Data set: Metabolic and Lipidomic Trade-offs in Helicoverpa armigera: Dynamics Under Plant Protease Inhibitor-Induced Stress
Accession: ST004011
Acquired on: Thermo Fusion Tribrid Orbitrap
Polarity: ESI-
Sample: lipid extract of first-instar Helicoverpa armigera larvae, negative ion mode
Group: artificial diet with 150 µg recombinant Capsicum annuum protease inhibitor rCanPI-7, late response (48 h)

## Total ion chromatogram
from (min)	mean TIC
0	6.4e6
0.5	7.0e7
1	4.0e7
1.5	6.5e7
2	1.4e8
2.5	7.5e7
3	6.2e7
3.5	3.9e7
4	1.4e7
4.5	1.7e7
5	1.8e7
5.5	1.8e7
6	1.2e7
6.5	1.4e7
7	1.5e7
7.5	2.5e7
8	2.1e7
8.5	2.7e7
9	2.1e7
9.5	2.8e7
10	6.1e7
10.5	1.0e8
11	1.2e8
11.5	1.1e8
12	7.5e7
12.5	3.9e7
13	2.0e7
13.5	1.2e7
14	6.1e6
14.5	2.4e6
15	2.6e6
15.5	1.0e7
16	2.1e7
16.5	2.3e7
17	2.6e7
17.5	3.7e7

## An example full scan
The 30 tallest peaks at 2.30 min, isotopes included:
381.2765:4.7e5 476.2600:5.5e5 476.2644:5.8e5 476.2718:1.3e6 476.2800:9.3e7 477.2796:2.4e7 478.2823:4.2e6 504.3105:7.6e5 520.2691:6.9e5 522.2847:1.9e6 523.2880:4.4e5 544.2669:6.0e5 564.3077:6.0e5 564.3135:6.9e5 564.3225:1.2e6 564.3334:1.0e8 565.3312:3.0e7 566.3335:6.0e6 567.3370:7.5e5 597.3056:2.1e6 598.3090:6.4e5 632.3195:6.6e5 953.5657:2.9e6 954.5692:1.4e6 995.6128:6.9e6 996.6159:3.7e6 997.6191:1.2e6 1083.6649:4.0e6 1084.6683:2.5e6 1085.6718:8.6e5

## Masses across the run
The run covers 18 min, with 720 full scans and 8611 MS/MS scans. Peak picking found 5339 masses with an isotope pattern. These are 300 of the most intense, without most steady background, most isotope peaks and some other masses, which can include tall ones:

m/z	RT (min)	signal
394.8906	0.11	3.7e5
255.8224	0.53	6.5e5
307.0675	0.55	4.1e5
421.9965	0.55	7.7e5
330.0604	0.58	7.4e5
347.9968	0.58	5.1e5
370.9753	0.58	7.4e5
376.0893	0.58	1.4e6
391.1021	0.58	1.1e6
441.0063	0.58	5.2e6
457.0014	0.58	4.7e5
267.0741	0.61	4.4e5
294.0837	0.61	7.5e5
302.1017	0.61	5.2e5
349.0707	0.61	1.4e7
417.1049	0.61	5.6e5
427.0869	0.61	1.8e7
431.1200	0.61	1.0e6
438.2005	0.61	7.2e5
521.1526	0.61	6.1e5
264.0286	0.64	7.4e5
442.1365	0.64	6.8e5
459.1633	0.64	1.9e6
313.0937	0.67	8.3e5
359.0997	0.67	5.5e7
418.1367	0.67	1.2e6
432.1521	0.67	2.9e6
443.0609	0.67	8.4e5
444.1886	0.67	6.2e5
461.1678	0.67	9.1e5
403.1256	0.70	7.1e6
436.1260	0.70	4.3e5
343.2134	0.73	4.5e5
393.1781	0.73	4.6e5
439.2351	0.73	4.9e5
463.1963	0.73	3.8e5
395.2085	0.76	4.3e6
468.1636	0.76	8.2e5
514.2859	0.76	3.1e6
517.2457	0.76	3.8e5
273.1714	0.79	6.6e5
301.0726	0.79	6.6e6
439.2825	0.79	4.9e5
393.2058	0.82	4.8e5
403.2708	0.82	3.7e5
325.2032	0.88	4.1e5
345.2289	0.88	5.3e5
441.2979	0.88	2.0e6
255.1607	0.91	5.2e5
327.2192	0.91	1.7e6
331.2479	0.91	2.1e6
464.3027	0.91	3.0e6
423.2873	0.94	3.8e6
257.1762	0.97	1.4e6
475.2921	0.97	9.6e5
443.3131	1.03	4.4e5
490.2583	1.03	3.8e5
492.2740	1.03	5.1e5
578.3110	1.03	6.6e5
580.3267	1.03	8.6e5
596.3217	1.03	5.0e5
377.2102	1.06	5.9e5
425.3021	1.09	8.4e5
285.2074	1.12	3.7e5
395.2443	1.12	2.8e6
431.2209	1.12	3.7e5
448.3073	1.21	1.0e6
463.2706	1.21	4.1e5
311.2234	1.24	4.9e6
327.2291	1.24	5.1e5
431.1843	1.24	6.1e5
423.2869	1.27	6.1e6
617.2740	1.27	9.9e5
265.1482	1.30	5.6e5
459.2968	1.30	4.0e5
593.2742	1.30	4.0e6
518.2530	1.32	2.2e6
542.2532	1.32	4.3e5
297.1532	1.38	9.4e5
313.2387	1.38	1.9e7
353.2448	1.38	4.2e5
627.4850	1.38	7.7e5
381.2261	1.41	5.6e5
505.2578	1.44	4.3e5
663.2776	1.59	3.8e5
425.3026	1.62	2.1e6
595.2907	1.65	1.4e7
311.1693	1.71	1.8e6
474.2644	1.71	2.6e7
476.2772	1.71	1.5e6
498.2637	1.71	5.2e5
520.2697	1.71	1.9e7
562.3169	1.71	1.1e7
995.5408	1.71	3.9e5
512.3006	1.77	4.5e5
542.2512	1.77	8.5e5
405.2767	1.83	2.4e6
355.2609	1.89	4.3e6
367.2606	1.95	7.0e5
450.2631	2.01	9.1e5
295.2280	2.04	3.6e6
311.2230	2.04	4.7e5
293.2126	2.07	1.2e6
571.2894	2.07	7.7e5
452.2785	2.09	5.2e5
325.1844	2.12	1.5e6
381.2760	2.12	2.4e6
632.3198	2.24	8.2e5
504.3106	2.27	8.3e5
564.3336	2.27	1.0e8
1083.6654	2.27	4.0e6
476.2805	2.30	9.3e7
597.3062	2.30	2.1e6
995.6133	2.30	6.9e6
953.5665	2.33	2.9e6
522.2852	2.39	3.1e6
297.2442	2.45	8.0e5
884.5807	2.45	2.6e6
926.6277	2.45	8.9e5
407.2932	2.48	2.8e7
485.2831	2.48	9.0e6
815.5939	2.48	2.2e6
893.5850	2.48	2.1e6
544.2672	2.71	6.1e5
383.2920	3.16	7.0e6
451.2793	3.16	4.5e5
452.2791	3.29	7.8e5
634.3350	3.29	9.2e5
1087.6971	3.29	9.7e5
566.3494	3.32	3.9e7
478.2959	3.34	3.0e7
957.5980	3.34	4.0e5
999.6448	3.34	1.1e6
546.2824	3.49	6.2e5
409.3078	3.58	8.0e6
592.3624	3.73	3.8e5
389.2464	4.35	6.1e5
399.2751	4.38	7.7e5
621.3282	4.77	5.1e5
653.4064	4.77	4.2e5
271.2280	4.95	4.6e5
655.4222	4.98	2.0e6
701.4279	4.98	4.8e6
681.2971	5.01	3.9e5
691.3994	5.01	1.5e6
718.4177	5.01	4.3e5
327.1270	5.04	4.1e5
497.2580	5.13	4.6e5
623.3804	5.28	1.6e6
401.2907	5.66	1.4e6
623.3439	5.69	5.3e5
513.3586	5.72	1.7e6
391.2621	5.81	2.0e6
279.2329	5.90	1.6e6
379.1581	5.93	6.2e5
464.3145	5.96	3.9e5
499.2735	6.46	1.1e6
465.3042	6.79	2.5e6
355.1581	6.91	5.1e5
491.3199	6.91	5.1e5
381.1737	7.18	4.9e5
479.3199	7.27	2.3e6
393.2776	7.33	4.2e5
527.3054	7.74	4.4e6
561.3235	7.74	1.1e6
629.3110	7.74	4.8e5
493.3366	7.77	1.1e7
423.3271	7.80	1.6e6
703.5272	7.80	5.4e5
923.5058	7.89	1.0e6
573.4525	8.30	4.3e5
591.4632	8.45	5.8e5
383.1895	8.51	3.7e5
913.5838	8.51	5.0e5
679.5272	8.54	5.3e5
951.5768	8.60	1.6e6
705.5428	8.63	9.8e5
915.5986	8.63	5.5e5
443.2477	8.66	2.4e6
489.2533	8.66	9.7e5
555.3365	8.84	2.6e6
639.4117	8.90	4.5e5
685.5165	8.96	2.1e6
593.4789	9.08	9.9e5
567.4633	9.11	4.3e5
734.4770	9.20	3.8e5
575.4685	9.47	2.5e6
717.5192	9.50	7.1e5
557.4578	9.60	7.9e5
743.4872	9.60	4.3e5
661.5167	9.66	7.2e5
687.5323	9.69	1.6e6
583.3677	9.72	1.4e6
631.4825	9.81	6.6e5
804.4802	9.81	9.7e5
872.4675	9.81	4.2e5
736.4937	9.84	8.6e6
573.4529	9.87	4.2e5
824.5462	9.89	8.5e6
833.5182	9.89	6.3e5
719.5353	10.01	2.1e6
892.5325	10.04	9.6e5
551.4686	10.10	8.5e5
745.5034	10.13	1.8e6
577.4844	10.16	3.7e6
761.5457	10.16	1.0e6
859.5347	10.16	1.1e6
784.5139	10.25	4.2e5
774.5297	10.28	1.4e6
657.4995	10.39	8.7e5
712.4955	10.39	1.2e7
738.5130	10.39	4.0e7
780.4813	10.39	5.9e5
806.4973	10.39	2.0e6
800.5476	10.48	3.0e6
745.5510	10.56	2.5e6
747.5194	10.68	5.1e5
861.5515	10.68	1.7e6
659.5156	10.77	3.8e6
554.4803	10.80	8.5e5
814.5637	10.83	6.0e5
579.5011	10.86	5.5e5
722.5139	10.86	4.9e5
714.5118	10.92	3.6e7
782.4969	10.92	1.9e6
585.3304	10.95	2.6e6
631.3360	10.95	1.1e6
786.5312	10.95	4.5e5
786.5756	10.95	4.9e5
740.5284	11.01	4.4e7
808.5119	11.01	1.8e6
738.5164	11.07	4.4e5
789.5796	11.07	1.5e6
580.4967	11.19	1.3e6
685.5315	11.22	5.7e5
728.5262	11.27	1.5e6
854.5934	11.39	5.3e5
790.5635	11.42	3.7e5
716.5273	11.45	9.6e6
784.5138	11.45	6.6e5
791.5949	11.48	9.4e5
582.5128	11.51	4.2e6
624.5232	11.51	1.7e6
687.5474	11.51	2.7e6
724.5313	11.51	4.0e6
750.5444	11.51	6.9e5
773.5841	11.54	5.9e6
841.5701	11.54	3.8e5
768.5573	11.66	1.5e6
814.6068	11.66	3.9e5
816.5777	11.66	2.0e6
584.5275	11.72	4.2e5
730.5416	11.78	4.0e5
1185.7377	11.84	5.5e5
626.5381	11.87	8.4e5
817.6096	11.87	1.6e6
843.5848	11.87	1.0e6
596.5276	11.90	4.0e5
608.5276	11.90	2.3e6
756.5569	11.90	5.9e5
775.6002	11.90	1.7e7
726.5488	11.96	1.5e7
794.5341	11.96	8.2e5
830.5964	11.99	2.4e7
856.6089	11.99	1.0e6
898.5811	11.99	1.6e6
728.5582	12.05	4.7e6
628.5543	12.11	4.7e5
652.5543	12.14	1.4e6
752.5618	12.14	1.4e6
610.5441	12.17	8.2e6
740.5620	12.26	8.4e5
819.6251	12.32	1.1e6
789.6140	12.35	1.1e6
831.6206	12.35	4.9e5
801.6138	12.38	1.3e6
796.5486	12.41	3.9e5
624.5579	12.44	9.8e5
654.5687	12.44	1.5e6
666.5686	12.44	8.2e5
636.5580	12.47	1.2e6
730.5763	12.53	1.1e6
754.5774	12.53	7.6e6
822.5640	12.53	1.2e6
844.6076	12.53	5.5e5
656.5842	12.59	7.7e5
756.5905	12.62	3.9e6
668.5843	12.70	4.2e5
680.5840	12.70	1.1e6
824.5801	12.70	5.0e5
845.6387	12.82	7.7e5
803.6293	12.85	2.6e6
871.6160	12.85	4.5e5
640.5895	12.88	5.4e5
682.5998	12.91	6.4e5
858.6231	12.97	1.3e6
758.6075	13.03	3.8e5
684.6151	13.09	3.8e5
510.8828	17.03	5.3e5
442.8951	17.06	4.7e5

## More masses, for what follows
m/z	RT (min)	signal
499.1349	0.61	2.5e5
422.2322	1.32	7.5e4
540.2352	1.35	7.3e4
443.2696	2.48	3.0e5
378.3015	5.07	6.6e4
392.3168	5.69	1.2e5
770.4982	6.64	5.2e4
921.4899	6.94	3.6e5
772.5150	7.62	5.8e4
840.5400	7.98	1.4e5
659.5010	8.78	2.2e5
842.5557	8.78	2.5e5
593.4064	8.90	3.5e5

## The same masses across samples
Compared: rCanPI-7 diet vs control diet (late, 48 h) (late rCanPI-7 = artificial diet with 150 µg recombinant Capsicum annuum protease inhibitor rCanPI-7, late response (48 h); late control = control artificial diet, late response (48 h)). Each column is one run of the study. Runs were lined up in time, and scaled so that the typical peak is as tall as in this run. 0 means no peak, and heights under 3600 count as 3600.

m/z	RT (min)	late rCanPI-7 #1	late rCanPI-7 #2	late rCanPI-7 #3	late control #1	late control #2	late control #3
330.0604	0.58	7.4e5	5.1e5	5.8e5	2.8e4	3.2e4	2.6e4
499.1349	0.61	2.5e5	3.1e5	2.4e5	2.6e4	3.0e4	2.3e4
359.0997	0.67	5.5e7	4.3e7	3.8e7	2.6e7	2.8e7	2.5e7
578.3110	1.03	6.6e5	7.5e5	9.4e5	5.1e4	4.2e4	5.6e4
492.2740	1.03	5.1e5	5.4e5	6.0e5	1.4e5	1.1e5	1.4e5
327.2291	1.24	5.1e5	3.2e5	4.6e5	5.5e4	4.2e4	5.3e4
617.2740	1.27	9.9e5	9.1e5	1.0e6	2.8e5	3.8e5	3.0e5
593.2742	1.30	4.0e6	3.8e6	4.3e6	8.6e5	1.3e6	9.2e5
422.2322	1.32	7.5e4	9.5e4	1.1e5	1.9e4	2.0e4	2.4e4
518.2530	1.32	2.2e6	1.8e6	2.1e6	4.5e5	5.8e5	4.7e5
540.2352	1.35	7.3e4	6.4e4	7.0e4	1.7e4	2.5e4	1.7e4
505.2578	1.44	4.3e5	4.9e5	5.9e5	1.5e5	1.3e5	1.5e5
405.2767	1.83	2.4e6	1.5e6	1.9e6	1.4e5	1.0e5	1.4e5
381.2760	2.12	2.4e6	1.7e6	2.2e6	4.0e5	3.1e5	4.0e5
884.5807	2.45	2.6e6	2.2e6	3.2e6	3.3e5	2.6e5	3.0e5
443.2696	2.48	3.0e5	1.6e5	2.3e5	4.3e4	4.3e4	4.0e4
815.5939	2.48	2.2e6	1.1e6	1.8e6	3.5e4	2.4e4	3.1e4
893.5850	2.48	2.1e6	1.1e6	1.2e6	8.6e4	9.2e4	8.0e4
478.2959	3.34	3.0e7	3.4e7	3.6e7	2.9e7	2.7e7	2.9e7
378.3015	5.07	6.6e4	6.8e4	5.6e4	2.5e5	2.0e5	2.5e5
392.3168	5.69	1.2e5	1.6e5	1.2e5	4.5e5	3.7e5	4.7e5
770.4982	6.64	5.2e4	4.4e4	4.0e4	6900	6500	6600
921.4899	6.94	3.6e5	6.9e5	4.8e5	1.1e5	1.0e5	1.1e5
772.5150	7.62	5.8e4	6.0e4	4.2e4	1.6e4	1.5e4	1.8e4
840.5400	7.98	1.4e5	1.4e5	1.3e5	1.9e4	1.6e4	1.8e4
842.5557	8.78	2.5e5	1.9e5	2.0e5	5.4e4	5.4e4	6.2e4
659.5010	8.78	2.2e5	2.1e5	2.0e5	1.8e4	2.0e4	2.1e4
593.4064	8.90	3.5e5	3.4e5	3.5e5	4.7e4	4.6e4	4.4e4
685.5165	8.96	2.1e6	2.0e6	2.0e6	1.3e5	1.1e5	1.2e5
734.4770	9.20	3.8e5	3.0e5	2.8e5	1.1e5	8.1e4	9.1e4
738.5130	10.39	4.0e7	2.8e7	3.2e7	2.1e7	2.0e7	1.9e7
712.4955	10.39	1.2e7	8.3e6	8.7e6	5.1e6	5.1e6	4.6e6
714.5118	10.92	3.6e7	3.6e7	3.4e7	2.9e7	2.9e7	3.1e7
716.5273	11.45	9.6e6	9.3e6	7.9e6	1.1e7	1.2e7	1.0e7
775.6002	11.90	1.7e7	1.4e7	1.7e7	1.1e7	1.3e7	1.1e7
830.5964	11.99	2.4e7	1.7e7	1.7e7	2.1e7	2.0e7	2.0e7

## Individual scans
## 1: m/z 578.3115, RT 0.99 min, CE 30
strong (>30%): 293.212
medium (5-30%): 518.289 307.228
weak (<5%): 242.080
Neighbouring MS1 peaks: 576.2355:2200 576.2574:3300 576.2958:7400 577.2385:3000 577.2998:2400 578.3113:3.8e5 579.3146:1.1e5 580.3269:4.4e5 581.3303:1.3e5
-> Tentatively the lipid LPC 18:3;O (C26H48NO8P, [M+HCOO]-).
Peak formulas, by exact mass: 518.289 C25H45NO8P- (C2H4O2 lost); 307.228 C19H31O3-; 293.212 C18H29O3-

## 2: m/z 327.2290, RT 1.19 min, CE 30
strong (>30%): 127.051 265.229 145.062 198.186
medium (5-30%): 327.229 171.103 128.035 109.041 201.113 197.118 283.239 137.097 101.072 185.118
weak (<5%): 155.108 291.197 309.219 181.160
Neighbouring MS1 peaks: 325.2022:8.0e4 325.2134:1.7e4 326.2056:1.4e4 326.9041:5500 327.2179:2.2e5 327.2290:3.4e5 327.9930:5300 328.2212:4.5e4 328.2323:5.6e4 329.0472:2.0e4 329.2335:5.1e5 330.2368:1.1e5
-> [M-H]- of C17H32N2O4: 5-amino-2-(dodecanoylamino)-5-oxopentanoic acid, CCCCCCCCCCCC(=O)NC(CCC(N)=O)C(=O)O, or an isomer much like it. Likely class: Carboxylic acids and derivatives.
Peak formulas, by exact mass: 327.229 precursor; 309.219 C17H29N2O3- (H2O lost); 283.239 C16H31N2O2- (CO2 lost); 265.229 C16H29N2O- (CH2O3 lost); 201.113 C10H17O4-; 198.186 C12H24NO-; 197.118 C11H17O3-; 185.118 C10H17O3-; 171.103 C9H15O3-; 155.108 C9H15O2-; 145.062 C5H9N2O3-; 137.097 C9H13O-; 128.035 C5H6NO3-; 127.051 C5H7N2O2-; 109.041 C5H5N2O-; 101.072 C4H9N2O-
Structure candidates for C17H32N2O4 [M-H]-, most likely first: 5-amino-2-(dodecanoylamino)-5-oxopentanoic acid, CCCCCCCCCCCC(=O)NC(CCC(N)=O)C(=O)O 0.43; other 0.57

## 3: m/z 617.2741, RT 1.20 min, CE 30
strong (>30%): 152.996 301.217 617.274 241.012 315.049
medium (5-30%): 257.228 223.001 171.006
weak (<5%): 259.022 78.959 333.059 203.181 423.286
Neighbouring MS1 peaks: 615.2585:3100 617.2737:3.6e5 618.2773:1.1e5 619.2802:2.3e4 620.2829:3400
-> lysophosphatidylinositol; LPI 20:5; C29H47O12P; [M-H]-.
Peak formulas, by exact mass: 617.274 precursor; 315.049 C9H16O10P-; 301.217 C20H29O2-; 259.022 C6H12O9P-; 257.228 C19H29-; 241.012 C6H10O8P-; 223.001 C6H8O7P-; 171.006 C3H8O6P-; 152.996 C3H6O5P-; 78.959 O3P-

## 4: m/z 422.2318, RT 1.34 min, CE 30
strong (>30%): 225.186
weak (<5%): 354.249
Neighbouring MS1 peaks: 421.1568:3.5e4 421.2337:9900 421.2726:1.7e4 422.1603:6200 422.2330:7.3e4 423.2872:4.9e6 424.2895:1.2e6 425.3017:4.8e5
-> lysophosphatidylethanolamine; LPE 14:1; C19H38NO7P; [M-H]-. Double-bond position and branching are not determined.
Peak formulas, by exact mass: 225.186 C14H25O2-

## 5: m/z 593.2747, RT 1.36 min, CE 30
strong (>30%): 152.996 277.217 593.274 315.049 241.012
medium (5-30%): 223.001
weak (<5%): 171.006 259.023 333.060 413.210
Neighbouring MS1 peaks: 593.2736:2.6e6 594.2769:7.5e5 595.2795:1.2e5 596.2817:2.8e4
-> Fragments are those of a lysophosphatidylinositol. Mass fits LPI 18:3, C27H47O12P, as [M-H]-.
Peak formulas, by exact mass: 593.274 precursor; 315.049 C9H16O10P-; 277.217 C18H29O2-; 241.012 C6H10O8P-; 223.001 C6H8O7P-; 152.996 C3H6O5P-

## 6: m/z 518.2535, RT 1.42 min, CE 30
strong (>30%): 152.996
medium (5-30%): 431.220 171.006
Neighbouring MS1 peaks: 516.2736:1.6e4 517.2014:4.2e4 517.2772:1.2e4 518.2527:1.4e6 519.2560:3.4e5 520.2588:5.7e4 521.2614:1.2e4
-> Lipid LPS 18:3 (C24H42NO9P, [M-H]-); chains and positions are not fixed.
Peak formulas, by exact mass: 431.220 C21H36O7P- (C3H5NO2 lost); 171.006 C3H8O6P-; 152.996 C3H6O5P-

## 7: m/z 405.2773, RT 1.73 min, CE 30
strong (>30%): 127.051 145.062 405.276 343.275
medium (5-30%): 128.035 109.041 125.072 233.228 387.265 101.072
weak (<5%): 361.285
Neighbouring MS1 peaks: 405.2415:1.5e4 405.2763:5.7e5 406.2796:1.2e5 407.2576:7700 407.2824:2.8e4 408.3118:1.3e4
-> Probably FA 18:3 amide of glutamine, C23H38N2O4, as [M-H]-.
Peak formulas, by exact mass: 405.276 precursor; 387.265 C23H35N2O3- (H2O lost); 343.275 C22H35N2O- (CH2O3 lost); 233.228 C17H29-; 145.062 C5H9N2O3-; 128.035 C5H6NO3-; 127.051 C5H7N2O2-; 125.072 C6H9N2O-; 109.041 C5H5N2O-; 101.072 C4H9N2O-

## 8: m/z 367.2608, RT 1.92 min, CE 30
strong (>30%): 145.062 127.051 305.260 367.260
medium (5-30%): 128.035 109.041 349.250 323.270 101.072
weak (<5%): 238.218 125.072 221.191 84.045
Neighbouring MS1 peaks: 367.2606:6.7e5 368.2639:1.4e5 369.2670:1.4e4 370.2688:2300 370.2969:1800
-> Tentatively the lipid FA 15:1 amide of glutamine (C20H36N2O4, [M-H]-).
Peak formulas, by exact mass: 367.260 precursor; 349.250 C20H33N2O3- (H2O lost); 323.270 C19H35N2O2- (CO2 lost); 305.260 C19H33N2O- (CH2O3 lost); 238.218 C15H28NO-; 145.062 C5H9N2O3-; 128.035 C5H6NO3-; 127.051 C5H7N2O2-; 109.041 C5H5N2O-; 101.072 C4H9N2O-

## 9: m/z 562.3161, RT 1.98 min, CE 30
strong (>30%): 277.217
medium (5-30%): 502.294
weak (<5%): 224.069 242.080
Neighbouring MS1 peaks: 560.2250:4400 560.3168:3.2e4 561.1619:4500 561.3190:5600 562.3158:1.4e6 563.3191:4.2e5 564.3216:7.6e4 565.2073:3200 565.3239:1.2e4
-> lysophosphatidylcholine; LPC 18:3; C26H48NO7P; [M+HCOO]-.
Peak formulas, by exact mass: 502.294 C25H45NO7P- (C2H4O2 lost); 277.217 C18H29O2-; 224.069 C7H15NO5P-

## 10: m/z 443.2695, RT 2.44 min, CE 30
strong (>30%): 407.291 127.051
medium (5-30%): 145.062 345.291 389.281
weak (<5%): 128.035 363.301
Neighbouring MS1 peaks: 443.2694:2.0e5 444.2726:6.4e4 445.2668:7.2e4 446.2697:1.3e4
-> Probably FA 18:2 amide of glutamine, C23H40N2O4, as [M+Cl]-.
Peak formulas, by exact mass: 407.291 C23H39N2O4- (HCl lost); 389.281 C23H37N2O3-; 363.301 C22H39N2O2- (CHClO2 lost); 345.291 C22H37N2O- (CH3ClO3 lost); 145.062 C5H9N2O3-; 128.035 C5H6NO3-; 127.051 C5H7N2O2-

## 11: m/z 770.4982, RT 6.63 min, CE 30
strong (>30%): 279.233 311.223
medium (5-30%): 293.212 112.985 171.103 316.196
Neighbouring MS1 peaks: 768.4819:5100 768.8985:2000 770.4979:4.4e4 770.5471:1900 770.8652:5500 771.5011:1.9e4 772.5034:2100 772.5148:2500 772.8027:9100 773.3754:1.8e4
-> Tentatively the lipid PE 36:4;O2 (C41H74NO10P, [M-H]-).
Peak formulas, by exact mass: 311.223 C18H31O4-; 293.212 C18H29O3-; 279.233 C18H31O2-; 171.103 C9H15O3-

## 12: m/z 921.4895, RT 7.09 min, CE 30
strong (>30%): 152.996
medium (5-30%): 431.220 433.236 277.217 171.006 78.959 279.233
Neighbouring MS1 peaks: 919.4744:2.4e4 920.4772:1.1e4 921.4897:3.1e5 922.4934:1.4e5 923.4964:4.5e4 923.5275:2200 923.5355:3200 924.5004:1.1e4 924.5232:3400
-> [M-H]- of C45H80O15P2; a weak lead is CCC=CC=CC=CCCCCCCCCCC(=O)OCC(O)COP(=O)(O)OCC(O)COP(=O)(O)OCC(O)COC(=O)CCCCCCCCC=CC=CCCCCC or something close to it. Likely class: Glycerophospholipids.
Peak formulas, by exact mass: 279.233 C18H31O2-; 277.217 C18H29O2-; 171.006 C3H8O6P-; 152.996 C3H6O5P-; 78.959 O3P-
Structure candidates for C45H80O15P2 [M-H]-, most likely first: CCC=CC=CC=CCCCCCCCCCC(=O)OCC(O)COP(=O)(O)OCC(O)COP(=O)(O)OCC(O)COC(=O)CCCCCCCCC=CC=CCCCCC 0.42; other 0.58

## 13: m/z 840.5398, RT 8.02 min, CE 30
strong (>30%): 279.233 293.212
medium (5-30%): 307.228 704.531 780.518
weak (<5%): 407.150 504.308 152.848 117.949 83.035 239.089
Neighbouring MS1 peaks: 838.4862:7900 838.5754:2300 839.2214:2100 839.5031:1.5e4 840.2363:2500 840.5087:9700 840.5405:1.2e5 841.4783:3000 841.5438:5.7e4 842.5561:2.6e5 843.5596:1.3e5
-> Probably PC 36:5;O, C44H78NO9P, as [M+HCOO]-.
Peak formulas, by exact mass: 780.518 C43H75NO9P- (C2H4O2 lost); 504.308 C25H47NO7P-; 307.228 C19H31O3-; 293.212 C18H29O3-; 279.233 C18H31O2-

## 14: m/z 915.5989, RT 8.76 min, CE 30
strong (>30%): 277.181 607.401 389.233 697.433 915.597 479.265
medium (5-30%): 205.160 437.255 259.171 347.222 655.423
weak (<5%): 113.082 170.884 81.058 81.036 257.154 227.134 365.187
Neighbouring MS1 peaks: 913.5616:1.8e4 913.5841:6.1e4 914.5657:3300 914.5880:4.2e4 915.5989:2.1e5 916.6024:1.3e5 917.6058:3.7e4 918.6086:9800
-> [M-H]- of C56H84O10; best candidate, uncertain: CC(C)(C)c1cc(CCC(=O)OCC(CO)(COC(=O)CCc2cc(C(C)(C)C)c(O)c(C(C)(C)C)c2)COC(=O)CCc2cc(C(C)(C)C)c(O)c(C(C)(C)C)c2)cc(C(C)(C)C)c1O. Likely class: Benzene and substituted derivatives.
Peak formulas, by exact mass: 915.597 precursor; 697.433 C41H61O9-; 655.423 C39H59O8-; 607.401 C38H55O6-; 479.265 C26H39O8-; 437.255 C24H37O7-; 389.233 C23H33O5-; 347.222 C21H31O4-; 277.181 C17H25O3-; 259.171 C17H23O2-; 257.154 C17H21O2-; 205.160 C14H21O-
Structure candidates for C56H84O10 [M-H]-, most likely first: CC(C)(C)c1cc(CCC(=O)OCC(CO)(COC(=O)CCc2cc(C(C)(C)C)c(O)c(C(C)(C)C)c2)COC(=O)CCc2cc(C(C)(C)C)c(O)c(C(C)(C)C)c2)cc(C(C)(C)C)c1O 0.62; other 0.38

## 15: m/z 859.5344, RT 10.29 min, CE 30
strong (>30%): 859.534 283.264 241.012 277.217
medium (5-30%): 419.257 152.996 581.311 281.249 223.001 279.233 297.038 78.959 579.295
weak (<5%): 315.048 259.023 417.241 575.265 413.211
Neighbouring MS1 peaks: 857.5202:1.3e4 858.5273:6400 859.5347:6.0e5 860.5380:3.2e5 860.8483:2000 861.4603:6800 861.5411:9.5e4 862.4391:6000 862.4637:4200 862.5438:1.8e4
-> phosphatidylinositol; PI 18:0_18:3; C45H81O13P; [M-H]-.
Peak formulas, by exact mass: 859.534 precursor; 581.311 C27H50O11P-; 579.295 C27H48O11P-; 575.265 C27H44O11P-; 315.048 C9H16O10P-; 283.264 C18H35O2-; 281.249 C18H33O2-; 279.233 C18H31O2-; 277.217 C18H29O2-; 241.012 C6H10O8P-; 223.001 C6H8O7P-; 152.996 C3H6O5P-; 78.959 O3P-

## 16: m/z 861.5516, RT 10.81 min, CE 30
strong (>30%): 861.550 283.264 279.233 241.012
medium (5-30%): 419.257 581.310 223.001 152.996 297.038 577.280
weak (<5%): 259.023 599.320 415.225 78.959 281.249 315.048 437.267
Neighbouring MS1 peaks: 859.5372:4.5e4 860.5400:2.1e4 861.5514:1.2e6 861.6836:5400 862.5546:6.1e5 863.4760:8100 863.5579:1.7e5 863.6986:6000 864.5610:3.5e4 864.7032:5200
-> Lipid: PI 18:0_18:2 (C45H83O13P, [M-H]-). Double-bond positions are not determined.
Peak formulas, by exact mass: 861.550 precursor; 599.320 C27H52O12P-; 581.310 C27H50O11P-; 577.280 C27H46O11P-; 315.048 C9H16O10P-; 297.038 C9H14O9P-; 283.264 C18H35O2-; 281.249 C18H33O2-; 279.233 C18H31O2-; 259.023 C6H12O9P-; 241.012 C6H10O8P-; 223.001 C6H8O7P-; 152.996 C3H6O5P-; 78.959 O3P-

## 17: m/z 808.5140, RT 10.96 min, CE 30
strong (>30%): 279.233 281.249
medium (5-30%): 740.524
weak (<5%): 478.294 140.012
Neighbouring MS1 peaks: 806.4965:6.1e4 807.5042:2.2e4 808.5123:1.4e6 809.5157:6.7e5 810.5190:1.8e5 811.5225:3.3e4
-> Lipid PE 36:3 (C41H76NO8P, [M-H+HCOONa]-); chains and positions are not fixed. This ion alone may not settle the call.
Peak formulas, by exact mass: 281.249 C18H33O2-; 279.233 C18H31O2-

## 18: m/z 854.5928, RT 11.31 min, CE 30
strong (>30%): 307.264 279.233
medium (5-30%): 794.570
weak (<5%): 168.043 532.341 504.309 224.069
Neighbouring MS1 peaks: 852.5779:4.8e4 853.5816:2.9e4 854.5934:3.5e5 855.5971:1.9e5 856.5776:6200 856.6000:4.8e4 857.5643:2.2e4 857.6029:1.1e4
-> Fragments are those of a phosphatidylcholine. Mass fits PC 18:2_20:2, C46H84NO8P, as [M+HCOO]-. Chain lengths come from the fragments; sn-positions and double-bond positions are open.
Peak formulas, by exact mass: 794.570 C45H81NO8P- (C2H4O2 lost); 307.264 C20H35O2-; 279.233 C18H31O2-

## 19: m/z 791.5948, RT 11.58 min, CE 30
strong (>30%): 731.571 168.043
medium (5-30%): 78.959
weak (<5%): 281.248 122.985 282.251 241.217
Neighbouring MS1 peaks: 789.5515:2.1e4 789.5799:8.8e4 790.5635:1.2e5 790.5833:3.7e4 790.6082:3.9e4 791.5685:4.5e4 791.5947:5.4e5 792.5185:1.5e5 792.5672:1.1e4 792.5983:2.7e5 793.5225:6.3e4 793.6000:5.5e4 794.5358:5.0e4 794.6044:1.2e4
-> Tentatively the lipid SM 36:1;O3 (C41H83N2O7P, [M+HCOO]-).
Peak formulas, by exact mass: 731.571 C40H80N2O7P- (C2H4O2 lost); 168.043 C4H11NO4P-; 78.959 O3P-

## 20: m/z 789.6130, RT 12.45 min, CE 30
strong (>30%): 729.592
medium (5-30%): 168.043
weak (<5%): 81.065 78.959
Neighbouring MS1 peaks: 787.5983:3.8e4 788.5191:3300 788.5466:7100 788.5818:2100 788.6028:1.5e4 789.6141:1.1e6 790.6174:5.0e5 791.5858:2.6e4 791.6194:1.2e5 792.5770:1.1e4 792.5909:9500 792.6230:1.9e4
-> SM 37:1;O2, C42H85N2O6P, [M+HCOO]-; sphingomyelin by its class-specific fragments.
Peak formulas, by exact mass: 729.592 C41H82N2O6P- (C2H4O2 lost); 168.043 C4H11NO4P-

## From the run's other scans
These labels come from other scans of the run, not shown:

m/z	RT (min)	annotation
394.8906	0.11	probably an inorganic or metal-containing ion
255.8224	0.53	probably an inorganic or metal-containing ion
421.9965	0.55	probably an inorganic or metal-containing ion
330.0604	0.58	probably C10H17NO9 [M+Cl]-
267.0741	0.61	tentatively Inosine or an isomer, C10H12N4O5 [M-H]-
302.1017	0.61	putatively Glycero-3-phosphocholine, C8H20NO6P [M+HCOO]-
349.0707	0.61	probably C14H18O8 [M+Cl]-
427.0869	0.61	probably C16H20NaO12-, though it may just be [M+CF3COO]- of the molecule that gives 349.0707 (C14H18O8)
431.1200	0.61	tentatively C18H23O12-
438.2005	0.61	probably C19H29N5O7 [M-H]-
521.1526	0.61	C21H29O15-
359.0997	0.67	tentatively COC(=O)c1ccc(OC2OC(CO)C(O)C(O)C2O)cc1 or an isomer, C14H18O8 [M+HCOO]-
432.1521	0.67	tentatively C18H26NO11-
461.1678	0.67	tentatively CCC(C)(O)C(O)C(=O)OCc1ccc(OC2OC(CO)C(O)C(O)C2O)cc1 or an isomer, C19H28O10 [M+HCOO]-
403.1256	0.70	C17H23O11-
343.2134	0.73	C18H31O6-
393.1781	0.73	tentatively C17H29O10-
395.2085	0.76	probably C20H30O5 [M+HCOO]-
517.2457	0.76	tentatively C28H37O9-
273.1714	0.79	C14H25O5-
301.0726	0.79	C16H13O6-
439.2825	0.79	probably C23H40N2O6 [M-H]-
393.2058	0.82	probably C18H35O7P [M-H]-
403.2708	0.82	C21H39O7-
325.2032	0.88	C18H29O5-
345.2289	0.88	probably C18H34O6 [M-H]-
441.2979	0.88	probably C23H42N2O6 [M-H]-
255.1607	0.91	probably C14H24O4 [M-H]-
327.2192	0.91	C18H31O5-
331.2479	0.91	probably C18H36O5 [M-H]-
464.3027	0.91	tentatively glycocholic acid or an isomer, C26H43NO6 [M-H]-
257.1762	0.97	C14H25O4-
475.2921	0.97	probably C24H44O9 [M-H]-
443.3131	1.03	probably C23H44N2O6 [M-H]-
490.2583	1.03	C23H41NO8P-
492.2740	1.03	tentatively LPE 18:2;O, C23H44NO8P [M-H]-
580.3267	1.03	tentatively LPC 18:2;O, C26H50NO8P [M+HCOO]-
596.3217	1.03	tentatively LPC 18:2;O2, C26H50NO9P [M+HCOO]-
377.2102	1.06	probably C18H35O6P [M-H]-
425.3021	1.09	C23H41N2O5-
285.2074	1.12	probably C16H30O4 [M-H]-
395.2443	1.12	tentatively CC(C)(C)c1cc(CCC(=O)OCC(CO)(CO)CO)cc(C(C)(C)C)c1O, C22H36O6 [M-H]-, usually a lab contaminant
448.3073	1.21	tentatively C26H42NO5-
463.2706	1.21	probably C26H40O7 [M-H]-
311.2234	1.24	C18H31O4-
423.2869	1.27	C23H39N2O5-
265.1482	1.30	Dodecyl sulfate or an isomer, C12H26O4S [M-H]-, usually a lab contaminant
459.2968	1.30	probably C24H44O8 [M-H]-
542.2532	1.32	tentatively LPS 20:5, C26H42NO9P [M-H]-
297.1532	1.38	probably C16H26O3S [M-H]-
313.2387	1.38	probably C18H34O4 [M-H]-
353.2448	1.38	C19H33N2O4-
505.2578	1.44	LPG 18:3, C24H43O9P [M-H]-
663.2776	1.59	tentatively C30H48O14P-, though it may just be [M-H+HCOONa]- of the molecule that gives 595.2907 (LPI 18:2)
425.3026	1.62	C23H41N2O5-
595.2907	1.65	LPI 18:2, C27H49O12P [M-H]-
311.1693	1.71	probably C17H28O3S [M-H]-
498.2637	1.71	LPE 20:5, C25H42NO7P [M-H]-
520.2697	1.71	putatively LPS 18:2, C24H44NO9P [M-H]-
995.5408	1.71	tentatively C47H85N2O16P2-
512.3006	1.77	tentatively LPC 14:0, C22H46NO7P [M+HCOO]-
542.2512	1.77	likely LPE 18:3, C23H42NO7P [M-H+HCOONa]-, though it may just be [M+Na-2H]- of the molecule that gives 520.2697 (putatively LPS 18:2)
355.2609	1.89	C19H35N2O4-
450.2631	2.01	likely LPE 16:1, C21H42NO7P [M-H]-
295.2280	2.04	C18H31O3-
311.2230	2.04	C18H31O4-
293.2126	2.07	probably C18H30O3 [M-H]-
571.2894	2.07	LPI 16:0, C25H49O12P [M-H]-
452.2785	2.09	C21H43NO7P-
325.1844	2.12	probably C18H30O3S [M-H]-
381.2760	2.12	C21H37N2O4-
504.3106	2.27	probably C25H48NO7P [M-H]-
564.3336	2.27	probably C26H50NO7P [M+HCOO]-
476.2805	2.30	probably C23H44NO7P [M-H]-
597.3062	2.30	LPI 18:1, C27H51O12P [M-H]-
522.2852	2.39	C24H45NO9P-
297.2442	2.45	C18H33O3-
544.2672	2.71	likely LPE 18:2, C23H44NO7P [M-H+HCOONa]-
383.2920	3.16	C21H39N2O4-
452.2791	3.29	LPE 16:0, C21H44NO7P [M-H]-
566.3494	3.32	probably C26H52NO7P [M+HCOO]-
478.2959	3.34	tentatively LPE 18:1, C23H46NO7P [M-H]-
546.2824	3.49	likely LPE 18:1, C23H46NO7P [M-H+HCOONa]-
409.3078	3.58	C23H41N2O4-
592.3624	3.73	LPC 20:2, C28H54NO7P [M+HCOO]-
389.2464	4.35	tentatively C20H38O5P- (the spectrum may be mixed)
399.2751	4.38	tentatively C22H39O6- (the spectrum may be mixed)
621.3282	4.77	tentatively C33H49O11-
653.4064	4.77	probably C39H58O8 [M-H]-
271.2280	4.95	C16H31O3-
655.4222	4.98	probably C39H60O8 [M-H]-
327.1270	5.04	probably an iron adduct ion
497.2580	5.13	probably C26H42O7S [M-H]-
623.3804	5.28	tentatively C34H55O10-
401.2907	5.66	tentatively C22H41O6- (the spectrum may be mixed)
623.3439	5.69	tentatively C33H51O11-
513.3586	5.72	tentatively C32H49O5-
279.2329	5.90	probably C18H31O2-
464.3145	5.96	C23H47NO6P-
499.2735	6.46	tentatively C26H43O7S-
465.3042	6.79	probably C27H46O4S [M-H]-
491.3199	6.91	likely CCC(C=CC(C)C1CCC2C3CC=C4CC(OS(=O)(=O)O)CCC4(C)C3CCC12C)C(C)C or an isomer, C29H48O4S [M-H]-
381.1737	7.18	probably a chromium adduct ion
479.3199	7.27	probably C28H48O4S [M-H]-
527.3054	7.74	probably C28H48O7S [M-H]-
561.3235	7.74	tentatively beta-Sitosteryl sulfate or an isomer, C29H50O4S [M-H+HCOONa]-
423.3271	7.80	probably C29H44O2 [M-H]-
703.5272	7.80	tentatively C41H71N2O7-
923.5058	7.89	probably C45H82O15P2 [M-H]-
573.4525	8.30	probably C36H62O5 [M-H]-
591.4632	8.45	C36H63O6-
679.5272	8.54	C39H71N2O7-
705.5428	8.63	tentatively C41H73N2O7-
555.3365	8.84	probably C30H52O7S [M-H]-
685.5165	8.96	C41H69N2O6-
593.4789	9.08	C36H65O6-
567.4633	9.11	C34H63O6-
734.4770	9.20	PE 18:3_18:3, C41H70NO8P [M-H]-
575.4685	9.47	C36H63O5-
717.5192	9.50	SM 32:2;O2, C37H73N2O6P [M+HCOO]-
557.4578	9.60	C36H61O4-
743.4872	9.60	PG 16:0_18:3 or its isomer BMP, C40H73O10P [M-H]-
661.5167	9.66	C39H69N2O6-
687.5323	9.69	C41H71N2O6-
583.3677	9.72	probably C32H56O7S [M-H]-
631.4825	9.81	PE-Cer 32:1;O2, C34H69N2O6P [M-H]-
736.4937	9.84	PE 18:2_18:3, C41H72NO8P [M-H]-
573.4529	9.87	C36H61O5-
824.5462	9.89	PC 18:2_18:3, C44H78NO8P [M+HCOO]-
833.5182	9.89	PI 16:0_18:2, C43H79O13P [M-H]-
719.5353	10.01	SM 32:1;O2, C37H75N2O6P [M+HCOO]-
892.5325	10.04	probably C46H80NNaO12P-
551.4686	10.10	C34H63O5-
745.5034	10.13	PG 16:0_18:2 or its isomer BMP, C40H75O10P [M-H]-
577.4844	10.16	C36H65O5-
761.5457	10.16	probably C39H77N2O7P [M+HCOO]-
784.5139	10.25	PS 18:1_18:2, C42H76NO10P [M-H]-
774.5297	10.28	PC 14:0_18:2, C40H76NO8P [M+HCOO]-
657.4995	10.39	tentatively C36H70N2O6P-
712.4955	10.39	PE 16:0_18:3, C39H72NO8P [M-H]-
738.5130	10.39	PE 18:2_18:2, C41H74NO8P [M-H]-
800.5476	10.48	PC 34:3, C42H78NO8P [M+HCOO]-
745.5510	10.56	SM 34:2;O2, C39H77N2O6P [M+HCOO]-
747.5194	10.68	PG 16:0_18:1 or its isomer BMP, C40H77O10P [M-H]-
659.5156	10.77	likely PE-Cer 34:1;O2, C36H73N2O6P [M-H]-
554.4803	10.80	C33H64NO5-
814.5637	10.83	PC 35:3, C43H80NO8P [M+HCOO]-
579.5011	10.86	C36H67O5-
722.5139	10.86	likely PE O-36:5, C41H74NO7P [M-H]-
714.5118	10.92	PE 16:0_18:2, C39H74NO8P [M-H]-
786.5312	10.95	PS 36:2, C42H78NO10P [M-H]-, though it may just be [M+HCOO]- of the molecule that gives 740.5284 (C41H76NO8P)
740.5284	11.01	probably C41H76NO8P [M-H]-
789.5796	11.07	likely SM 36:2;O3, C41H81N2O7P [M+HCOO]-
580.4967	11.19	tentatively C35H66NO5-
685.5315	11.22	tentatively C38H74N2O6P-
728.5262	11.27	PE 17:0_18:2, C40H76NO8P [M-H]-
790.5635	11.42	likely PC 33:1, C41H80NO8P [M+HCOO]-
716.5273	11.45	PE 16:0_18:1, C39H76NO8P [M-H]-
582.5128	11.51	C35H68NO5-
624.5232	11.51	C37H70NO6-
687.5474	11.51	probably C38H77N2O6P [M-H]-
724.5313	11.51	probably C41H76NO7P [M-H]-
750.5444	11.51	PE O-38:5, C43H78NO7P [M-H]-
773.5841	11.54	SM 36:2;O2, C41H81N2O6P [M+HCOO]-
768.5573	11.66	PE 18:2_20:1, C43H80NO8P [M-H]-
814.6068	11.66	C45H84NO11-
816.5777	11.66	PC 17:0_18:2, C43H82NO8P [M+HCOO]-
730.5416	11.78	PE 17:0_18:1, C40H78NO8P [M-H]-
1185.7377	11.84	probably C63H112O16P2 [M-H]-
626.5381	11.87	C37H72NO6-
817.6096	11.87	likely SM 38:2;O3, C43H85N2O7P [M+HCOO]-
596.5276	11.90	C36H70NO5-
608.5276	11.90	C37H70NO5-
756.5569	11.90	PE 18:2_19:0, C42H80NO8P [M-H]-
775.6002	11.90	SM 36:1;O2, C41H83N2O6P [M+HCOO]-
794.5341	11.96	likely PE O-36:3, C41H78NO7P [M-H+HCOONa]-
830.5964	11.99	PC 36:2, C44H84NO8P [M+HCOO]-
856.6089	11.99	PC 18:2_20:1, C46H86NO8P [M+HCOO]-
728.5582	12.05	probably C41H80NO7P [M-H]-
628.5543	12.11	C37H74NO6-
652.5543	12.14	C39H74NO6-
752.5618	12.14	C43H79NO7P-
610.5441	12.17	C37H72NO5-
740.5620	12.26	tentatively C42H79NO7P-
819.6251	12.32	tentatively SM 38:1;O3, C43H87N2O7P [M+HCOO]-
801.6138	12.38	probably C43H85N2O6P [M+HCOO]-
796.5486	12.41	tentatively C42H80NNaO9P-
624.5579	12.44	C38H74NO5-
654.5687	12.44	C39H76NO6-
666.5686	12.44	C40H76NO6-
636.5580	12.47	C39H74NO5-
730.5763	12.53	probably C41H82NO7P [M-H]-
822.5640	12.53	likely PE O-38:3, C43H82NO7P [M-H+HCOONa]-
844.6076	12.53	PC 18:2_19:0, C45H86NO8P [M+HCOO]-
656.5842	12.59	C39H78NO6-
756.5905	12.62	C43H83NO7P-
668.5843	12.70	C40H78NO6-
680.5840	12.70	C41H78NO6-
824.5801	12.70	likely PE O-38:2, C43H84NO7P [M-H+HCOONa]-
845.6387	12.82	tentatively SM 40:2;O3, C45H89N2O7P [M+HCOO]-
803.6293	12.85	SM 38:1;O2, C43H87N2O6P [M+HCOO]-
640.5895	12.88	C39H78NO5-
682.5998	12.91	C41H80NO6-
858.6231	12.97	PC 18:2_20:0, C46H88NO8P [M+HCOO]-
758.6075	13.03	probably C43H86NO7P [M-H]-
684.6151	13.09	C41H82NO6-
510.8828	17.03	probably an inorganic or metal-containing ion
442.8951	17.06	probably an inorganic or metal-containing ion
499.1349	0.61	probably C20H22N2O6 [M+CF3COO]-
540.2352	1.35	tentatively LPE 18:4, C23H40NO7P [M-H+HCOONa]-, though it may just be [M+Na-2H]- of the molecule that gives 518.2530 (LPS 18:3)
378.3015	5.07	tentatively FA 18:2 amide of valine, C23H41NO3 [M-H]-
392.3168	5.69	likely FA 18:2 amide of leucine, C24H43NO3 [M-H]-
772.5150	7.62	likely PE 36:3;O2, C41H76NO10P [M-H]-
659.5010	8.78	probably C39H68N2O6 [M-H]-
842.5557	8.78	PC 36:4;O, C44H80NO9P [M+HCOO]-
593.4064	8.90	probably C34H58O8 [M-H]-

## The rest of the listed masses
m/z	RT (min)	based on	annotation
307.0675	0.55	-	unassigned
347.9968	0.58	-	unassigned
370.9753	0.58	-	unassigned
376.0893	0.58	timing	probably [M+NO3]- of the molecule that gives 349.0707 (C14H18O8)
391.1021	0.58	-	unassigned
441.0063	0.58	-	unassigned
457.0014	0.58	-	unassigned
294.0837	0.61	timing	probably [M-H]- of the molecule that gives 330.0604 (C10H17NO9)
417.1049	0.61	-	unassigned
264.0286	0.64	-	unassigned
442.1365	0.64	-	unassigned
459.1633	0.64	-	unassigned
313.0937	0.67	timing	probably [M-H]- of the molecule that gives 359.0997 (tentatively COC(=O)c1ccc(OC2OC(CO)C(O)C(O)C2O)cc1 or an isomer)
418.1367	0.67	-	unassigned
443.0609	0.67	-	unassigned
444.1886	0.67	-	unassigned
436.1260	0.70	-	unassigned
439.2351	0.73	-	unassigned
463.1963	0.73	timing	probably [M+HCOO+HCOONa]- of the molecule that gives 395.2085 (C20H30O5)
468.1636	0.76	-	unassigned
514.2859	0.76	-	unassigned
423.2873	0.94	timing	probably [M-H-H2O]- of the molecule that gives 441.2979 (C23H42N2O6)
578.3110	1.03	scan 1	tentatively LPC 18:3;O, C26H48NO8P [M+HCOO]-
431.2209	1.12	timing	probably [M+Cl]- of the molecule that gives 395.2443 (C22H36O6), usually a lab contaminant
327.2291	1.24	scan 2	5-amino-2-(dodecanoylamino)-5-oxopentanoic acid or an isomer, C17H32N2O4 [M-H]-
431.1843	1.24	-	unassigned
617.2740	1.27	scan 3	LPI 20:5, C29H47O12P [M-H]-
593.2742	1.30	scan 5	LPI 18:3, C27H47O12P [M-H]-
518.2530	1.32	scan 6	LPS 18:3, C24H42NO9P [M-H]-
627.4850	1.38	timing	probably [2M-H]- of the molecule that gives 313.2387 (C18H34O4)
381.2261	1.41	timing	probably [M-H+HCOONa]- of the molecule that gives 313.2387 (C18H34O4)
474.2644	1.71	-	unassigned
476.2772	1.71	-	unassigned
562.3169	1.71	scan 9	LPC 18:3, C26H48NO7P [M+HCOO]-
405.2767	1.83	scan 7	likely FA 18:3 amide of glutamine, C23H38N2O4 [M-H]-
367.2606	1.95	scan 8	tentatively FA 15:1 amide of glutamine, C20H36N2O4 [M-H]-
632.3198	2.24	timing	probably [M+HCOO+HCOONa]- of the molecule that gives 564.3336 (C26H50NO7P)
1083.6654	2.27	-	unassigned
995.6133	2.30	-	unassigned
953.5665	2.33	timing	probably [2M-H]- of the molecule that gives 476.2805 (C23H44NO7P)
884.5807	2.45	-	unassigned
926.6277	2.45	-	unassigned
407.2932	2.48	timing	probably [M-H]- of the molecule that gives 443.2696 (likely FA 18:2 amide of glutamine)
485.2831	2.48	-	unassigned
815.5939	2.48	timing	probably [2M-H]- of the molecule that gives 443.2696 (likely FA 18:2 amide of glutamine)
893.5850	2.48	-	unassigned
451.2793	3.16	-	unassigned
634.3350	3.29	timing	probably [M+HCOO+HCOONa]- of the molecule that gives 566.3494 (C26H52NO7P)
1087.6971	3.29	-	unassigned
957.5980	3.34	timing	probably [2M-H]- of the molecule that gives 478.2959 (tentatively LPE 18:1)
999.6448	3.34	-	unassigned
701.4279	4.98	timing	probably [M+HCOO]- of the molecule that gives 655.4222 (C39H60O8)
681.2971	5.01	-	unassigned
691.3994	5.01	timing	probably [M+Cl]- of the molecule that gives 655.4222 (C39H60O8)
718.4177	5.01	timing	probably [M+NO3]- of the molecule that gives 655.4222 (C39H60O8)
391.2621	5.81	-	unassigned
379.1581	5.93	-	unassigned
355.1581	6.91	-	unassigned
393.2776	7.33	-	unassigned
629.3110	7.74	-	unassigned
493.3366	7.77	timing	probably [M-H]- of the molecule that gives 561.3235 (tentatively beta-Sitosteryl sulfate or an isomer)
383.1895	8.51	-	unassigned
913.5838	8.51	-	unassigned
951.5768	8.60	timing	probably [M+Cl]- of the molecule that gives 915.5986 (C56H84O10), usually a lab contaminant
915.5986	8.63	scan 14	tentatively CC(C)(C)c1cc(CCC(=O)OCC(CO)(COC(=O)CCc2cc(C(C)(C)C)c(O)c(C(C)(C)C)c2)COC(=O)CCc2cc(C(C)(C)C)c(O)c(C(C)(C)C)c2)cc(C(C)(C)C)c1O, C56H84O10 [M-H]-, usually a lab contaminant
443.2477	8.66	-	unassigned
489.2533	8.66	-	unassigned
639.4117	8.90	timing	probably [M+HCOO]- of the molecule that gives 593.4064 (C34H58O8)
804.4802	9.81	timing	probably [M-H+HCOONa]- of the molecule that gives 736.4937 (PE 18:2_18:3)
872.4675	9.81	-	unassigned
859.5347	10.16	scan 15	PI 18:0_18:3, C45H81O13P [M-H]-
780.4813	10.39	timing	probably [M-H+HCOONa]- of the molecule that gives 712.4955 (PE 16:0_18:3)
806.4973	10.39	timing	probably [M-H+HCOONa]- of the molecule that gives 738.5130 (PE 18:2_18:2)
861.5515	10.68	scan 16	PI 18:0_18:2, C45H83O13P [M-H]-
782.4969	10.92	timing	probably [M-H+HCOONa]- of the molecule that gives 714.5118 (PE 16:0_18:2)
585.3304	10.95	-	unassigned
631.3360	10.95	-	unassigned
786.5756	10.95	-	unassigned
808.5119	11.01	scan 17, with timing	likely PE 36:3, C41H76NO8P [M-H+HCOONa]-, though it may just be [M+Na-2H]- of the molecule that gives 786.5312 (PS 36:2)
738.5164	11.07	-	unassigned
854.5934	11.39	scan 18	PC 18:2_20:2, C46H84NO8P [M+HCOO]-
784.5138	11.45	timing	probably [M-H+HCOONa]- of the molecule that gives 716.5273 (PE 16:0_18:1)
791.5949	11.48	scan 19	tentatively SM 36:1;O3, C41H83N2O7P [M+HCOO]-
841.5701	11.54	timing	probably [M+HCOO+HCOONa]- of the molecule that gives 773.5841 (SM 36:2;O2)
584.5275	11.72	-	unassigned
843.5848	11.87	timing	probably [M+HCOO+HCOONa]- of the molecule that gives 775.6002 (SM 36:1;O2)
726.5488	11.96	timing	probably [M-H]- of the molecule that gives 794.5341 (likely PE O-36:3)
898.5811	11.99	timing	probably [M+HCOO+HCOONa]- of the molecule that gives 830.5964 (PC 36:2)
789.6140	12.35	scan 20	SM 37:1;O2, C42H85N2O6P [M+HCOO]-
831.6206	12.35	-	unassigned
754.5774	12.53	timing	probably [M-H]- of the molecule that gives 822.5640 (likely PE O-38:3)
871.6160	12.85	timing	probably [M+HCOO+HCOONa]- of the molecule that gives 803.6293 (SM 38:1;O2)
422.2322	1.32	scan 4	LPE 14:1, C19H38NO7P [M-H]-
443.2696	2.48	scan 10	likely FA 18:2 amide of glutamine, C23H40N2O4 [M+Cl]-
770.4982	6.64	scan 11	tentatively PE 36:4;O2, C41H74NO10P [M-H]-
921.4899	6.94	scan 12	tentatively CCC=CC=CC=CCCCCCCCCCC(=O)OCC(O)COP(=O)(O)OCC(O)COP(=O)(O)OCC(O)COC(=O)CCCCCCCCC=CC=CCCCCC or an isomer, C45H80O15P2 [M-H]-
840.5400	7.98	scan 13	likely PC 36:5;O, C44H78NO9P [M+HCOO]-

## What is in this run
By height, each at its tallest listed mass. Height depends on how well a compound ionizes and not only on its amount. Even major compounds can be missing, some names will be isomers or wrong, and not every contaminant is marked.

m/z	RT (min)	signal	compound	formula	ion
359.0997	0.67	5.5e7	tentatively COC(=O)c1ccc(OC2OC(CO)C(O)C(O)C2O)cc1 or an isomer	C14H18O8	[M+HCOO]-
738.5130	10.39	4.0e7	PE 18:2_18:2	C41H74NO8P	[M-H]-
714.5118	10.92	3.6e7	PE 16:0_18:2	C39H74NO8P	[M-H]-
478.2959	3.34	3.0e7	tentatively LPE 18:1	C23H46NO7P	[M-H]-
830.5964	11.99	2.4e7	PC 36:2	C44H84NO8P	[M+HCOO]-
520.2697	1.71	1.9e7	putatively LPS 18:2	C24H44NO9P	[M-H]-
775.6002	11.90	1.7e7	SM 36:1;O2	C41H83N2O6P	[M+HCOO]-
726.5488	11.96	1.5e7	likely PE O-36:3	C41H78NO7P	probably [M-H]-
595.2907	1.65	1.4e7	LPI 18:2	C27H49O12P	[M-H]-
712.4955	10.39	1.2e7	PE 16:0_18:3	C39H72NO8P	[M-H]-
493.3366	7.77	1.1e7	tentatively beta-Sitosteryl sulfate or an isomer	C29H50O4S	probably [M-H]-
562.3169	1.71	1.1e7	LPC 18:3	C26H48NO7P	[M+HCOO]-
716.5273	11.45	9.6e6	PE 16:0_18:1	C39H76NO8P	[M-H]-
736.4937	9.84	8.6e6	PE 18:2_18:3	C41H72NO8P	[M-H]-
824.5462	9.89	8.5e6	PC 18:2_18:3	C44H78NO8P	[M+HCOO]-
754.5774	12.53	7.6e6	likely PE O-38:3	C43H82NO7P	probably [M-H]-
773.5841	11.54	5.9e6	SM 36:2;O2	C41H81N2O6P	[M+HCOO]-
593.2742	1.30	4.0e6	LPI 18:3	C27H47O12P	[M-H]-
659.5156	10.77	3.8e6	likely PE-Cer 34:1;O2	C36H73N2O6P	[M-H]-
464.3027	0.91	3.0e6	tentatively glycocholic acid or an isomer	C26H43NO6	[M-H]-
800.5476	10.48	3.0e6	PC 34:3	C42H78NO8P	[M+HCOO]-
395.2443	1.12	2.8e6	tentatively CC(C)(C)c1cc(CCC(=O)OCC(CO)(CO)CO)cc(C(C)(C)C)c1O, usually a lab contaminant	C22H36O6	[M-H]-
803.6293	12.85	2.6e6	SM 38:1;O2	C43H87N2O6P	[M+HCOO]-
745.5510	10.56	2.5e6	SM 34:2;O2	C39H77N2O6P	[M+HCOO]-
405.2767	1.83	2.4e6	likely FA 18:3 amide of glutamine	C23H38N2O4	[M-H]-
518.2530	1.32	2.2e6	LPS 18:3	C24H42NO9P	[M-H]-
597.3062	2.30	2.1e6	LPI 18:1	C27H51O12P	[M-H]-
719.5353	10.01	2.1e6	SM 32:1;O2	C37H75N2O6P	[M+HCOO]-
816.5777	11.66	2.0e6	PC 17:0_18:2	C43H82NO8P	[M+HCOO]-
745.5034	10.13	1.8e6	PG 16:0_18:2 or its isomer BMP	C40H75O10P	[M-H]-
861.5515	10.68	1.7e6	PI 18:0_18:2	C45H83O13P	[M-H]-
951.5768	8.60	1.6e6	tentatively CC(C)(C)c1cc(CCC(=O)OCC(CO)(COC(=O)CCc2cc(C(C)(C)C)c(O)c(C(C)(C)C)c2)COC(=O)CCc2cc(C(C)(C)C)c(O)c(C(C)(C)C)c2)cc(C(C)(C)C)c1O, usually a lab contaminant	C56H84O10	probably [M+Cl]-
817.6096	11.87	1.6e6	likely SM 38:2;O3	C43H85N2O7P	[M+HCOO]-
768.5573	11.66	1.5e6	PE 18:2_20:1	C43H80NO8P	[M-H]-
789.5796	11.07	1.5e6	likely SM 36:2;O3	C41H81N2O7P	[M+HCOO]-
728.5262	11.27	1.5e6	PE 17:0_18:2	C40H76NO8P	[M-H]-
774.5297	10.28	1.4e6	PC 14:0_18:2	C40H76NO8P	[M+HCOO]-
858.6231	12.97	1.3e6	PC 18:2_20:0	C46H88NO8P	[M+HCOO]-
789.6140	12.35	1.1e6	SM 37:1;O2	C42H85N2O6P	[M+HCOO]-
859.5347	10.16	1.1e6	PI 18:0_18:3	C45H81O13P	[M-H]-
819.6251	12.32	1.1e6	tentatively SM 38:1;O3	C43H87N2O7P	[M+HCOO]-
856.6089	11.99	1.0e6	PC 18:2_20:1	C46H86NO8P	[M+HCOO]-
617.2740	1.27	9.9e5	LPI 20:5	C29H47O12P	[M-H]-
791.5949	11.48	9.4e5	tentatively SM 36:1;O3	C41H83N2O7P	[M+HCOO]-
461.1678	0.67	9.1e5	tentatively CCC(C)(O)C(O)C(=O)OCc1ccc(OC2OC(CO)C(O)C(O)C2O)cc1 or an isomer	C19H28O10	[M+HCOO]-
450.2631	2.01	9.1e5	likely LPE 16:1	C21H42NO7P	[M-H]-
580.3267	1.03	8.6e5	tentatively LPC 18:2;O	C26H50NO8P	[M+HCOO]-
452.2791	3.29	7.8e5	LPE 16:0	C21H44NO7P	[M-H]-
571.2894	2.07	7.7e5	LPI 16:0	C25H49O12P	[M-H]-
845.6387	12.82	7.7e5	tentatively SM 40:2;O3	C45H89N2O7P	[M+HCOO]-
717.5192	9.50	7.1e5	SM 32:2;O2	C37H73N2O6P	[M+HCOO]-
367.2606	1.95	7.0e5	tentatively FA 15:1 amide of glutamine	C20H36N2O4	[M-H]-
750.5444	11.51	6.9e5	PE O-38:5	C43H78NO7P	[M-H]-
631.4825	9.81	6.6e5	PE-Cer 32:1;O2	C34H69N2O6P	[M-H]-
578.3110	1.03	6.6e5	tentatively LPC 18:3;O	C26H48NO8P	[M+HCOO]-
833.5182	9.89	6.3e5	PI 16:0_18:2	C43H79O13P	[M-H]-
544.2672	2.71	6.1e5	likely LPE 18:2	C23H44NO7P	[M-H+HCOONa]-
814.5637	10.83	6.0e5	PC 35:3	C43H80NO8P	[M+HCOO]-
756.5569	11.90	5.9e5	PE 18:2_19:0	C42H80NO8P	[M-H]-
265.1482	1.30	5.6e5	Dodecyl sulfate or an isomer, usually a lab contaminant	C12H26O4S	[M-H]-
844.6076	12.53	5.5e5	PC 18:2_19:0	C45H86NO8P	[M+HCOO]-
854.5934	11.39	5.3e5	PC 18:2_20:2	C46H84NO8P	[M+HCOO]-
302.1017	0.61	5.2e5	putatively Glycero-3-phosphocholine	C8H20NO6P	[M+HCOO]-
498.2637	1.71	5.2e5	LPE 20:5	C25H42NO7P	[M-H]-

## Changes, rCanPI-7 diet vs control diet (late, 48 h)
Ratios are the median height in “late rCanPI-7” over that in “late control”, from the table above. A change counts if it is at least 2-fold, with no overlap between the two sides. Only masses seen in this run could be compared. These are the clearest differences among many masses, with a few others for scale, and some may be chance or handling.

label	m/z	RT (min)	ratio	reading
probably [2M-H]- of the molecule that gives 443.2696 (likely FA 18:2 amide of glutamine)	815.5939	2.48	58	up in late rCanPI-7
probably C10H17NO9 [M+Cl]-	330.0604	0.58	21	up in late rCanPI-7
C41H69N2O6-	685.5165	8.96	17	up in late rCanPI-7
tentatively LPC 18:3;O, C26H48NO8P [M+HCOO]-	578.3110	1.03	15	up in late rCanPI-7
unassigned	893.5850	2.48	14	up in late rCanPI-7
likely FA 18:3 amide of glutamine, C23H38N2O4 [M-H]-	405.2767	1.83	14	up in late rCanPI-7
probably C39H68N2O6 [M-H]-	659.5010	8.78	10	up in late rCanPI-7
probably C20H22N2O6 [M+CF3COO]-	499.1349	0.61	9.6	up in late rCanPI-7
5-amino-2-(dodecanoylamino)-5-oxopentanoic acid or an isomer, C17H32N2O4 [M-H]-	327.2291	1.24	8.7	up in late rCanPI-7
unassigned	884.5807	2.45	8.7	up in late rCanPI-7
likely PC 36:5;O, C44H78NO9P [M+HCOO]-	840.5400	7.98	7.8	up in late rCanPI-7
probably C34H58O8 [M-H]-	593.4064	8.90	7.6	up in late rCanPI-7
tentatively PE 36:4;O2, C41H74NO10P [M-H]-	770.4982	6.64	6.7	up in late rCanPI-7
C21H37N2O4-	381.2760	2.12	5.5	up in late rCanPI-7
likely FA 18:2 amide of glutamine, C23H40N2O4 [M+Cl]-	443.2696	2.48	5.3	up in late rCanPI-7
LPE 14:1, C19H38NO7P [M-H]-	422.2322	1.32	4.8	up in late rCanPI-7
LPS 18:3, C24H42NO9P [M-H]-	518.2530	1.32	4.5	up in late rCanPI-7
tentatively CCC=CC=CC=CCCCCCCCCCC(=O)OCC(O)COP(=O)(O)OCC(O)COP(=O)(O)OCC(O)COC(=O)CCCCCCCCC=CC=CCCCCC or an isomer, C45H80O15P2 [M-H]-	921.4899	6.94	4.4	up in late rCanPI-7
LPI 18:3, C27H47O12P [M-H]-	593.2742	1.30	4.3	up in late rCanPI-7
tentatively LPE 18:4, C23H40NO7P [M-H+HCOONa]-, though it may just be [M+Na-2H]- of the molecule that gives 518.2530 (LPS 18:3)	540.2352	1.35	4.1	up in late rCanPI-7
tentatively LPE 18:2;O, C23H44NO8P [M-H]-	492.2740	1.03	3.9	up in late rCanPI-7
PC 36:4;O, C44H80NO9P [M+HCOO]-	842.5557	8.78	3.7	up in late rCanPI-7
likely PE 36:3;O2, C41H76NO10P [M-H]-	772.5150	7.62	3.6	up in late rCanPI-7
LPI 20:5, C29H47O12P [M-H]-	617.2740	1.27	3.3	up in late rCanPI-7
PE 18:3_18:3, C41H70NO8P [M-H]-	734.4770	9.20	3.3	up in late rCanPI-7
LPG 18:3, C24H43O9P [M-H]-	505.2578	1.44	3.3	up in late rCanPI-7
PE 16:0_18:3, C39H72NO8P [M-H]-	712.4955	10.39	1.7	no clear difference
tentatively COC(=O)c1ccc(OC2OC(CO)C(O)C(O)C2O)cc1 or an isomer, C14H18O8 [M+HCOO]-	359.0997	0.67	1.7	no clear difference
PE 18:2_18:2, C41H74NO8P [M-H]-	738.5130	10.39	1.6	no clear difference
SM 36:1;O2, C41H83N2O6P [M+HCOO]-	775.6002	11.90	1.55	no clear difference
PE 16:0_18:2, C39H74NO8P [M-H]-	714.5118	10.92	1.2	no clear difference
tentatively LPE 18:1, C23H46NO7P [M-H]-	478.2959	3.34	1.2	no clear difference
PC 36:2, C44H84NO8P [M+HCOO]-	830.5964	11.99	0.85	no clear difference
PE 16:0_18:1, C39H76NO8P [M-H]-	716.5273	11.45	0.85	no clear difference
likely FA 18:2 amide of leucine, C24H43NO3 [M-H]-	392.3168	5.69	0.27	down in late rCanPI-7
tentatively FA 18:2 amide of valine, C23H41NO3 [M-H]-	378.3015	5.07	0.26	down in late rCanPI-7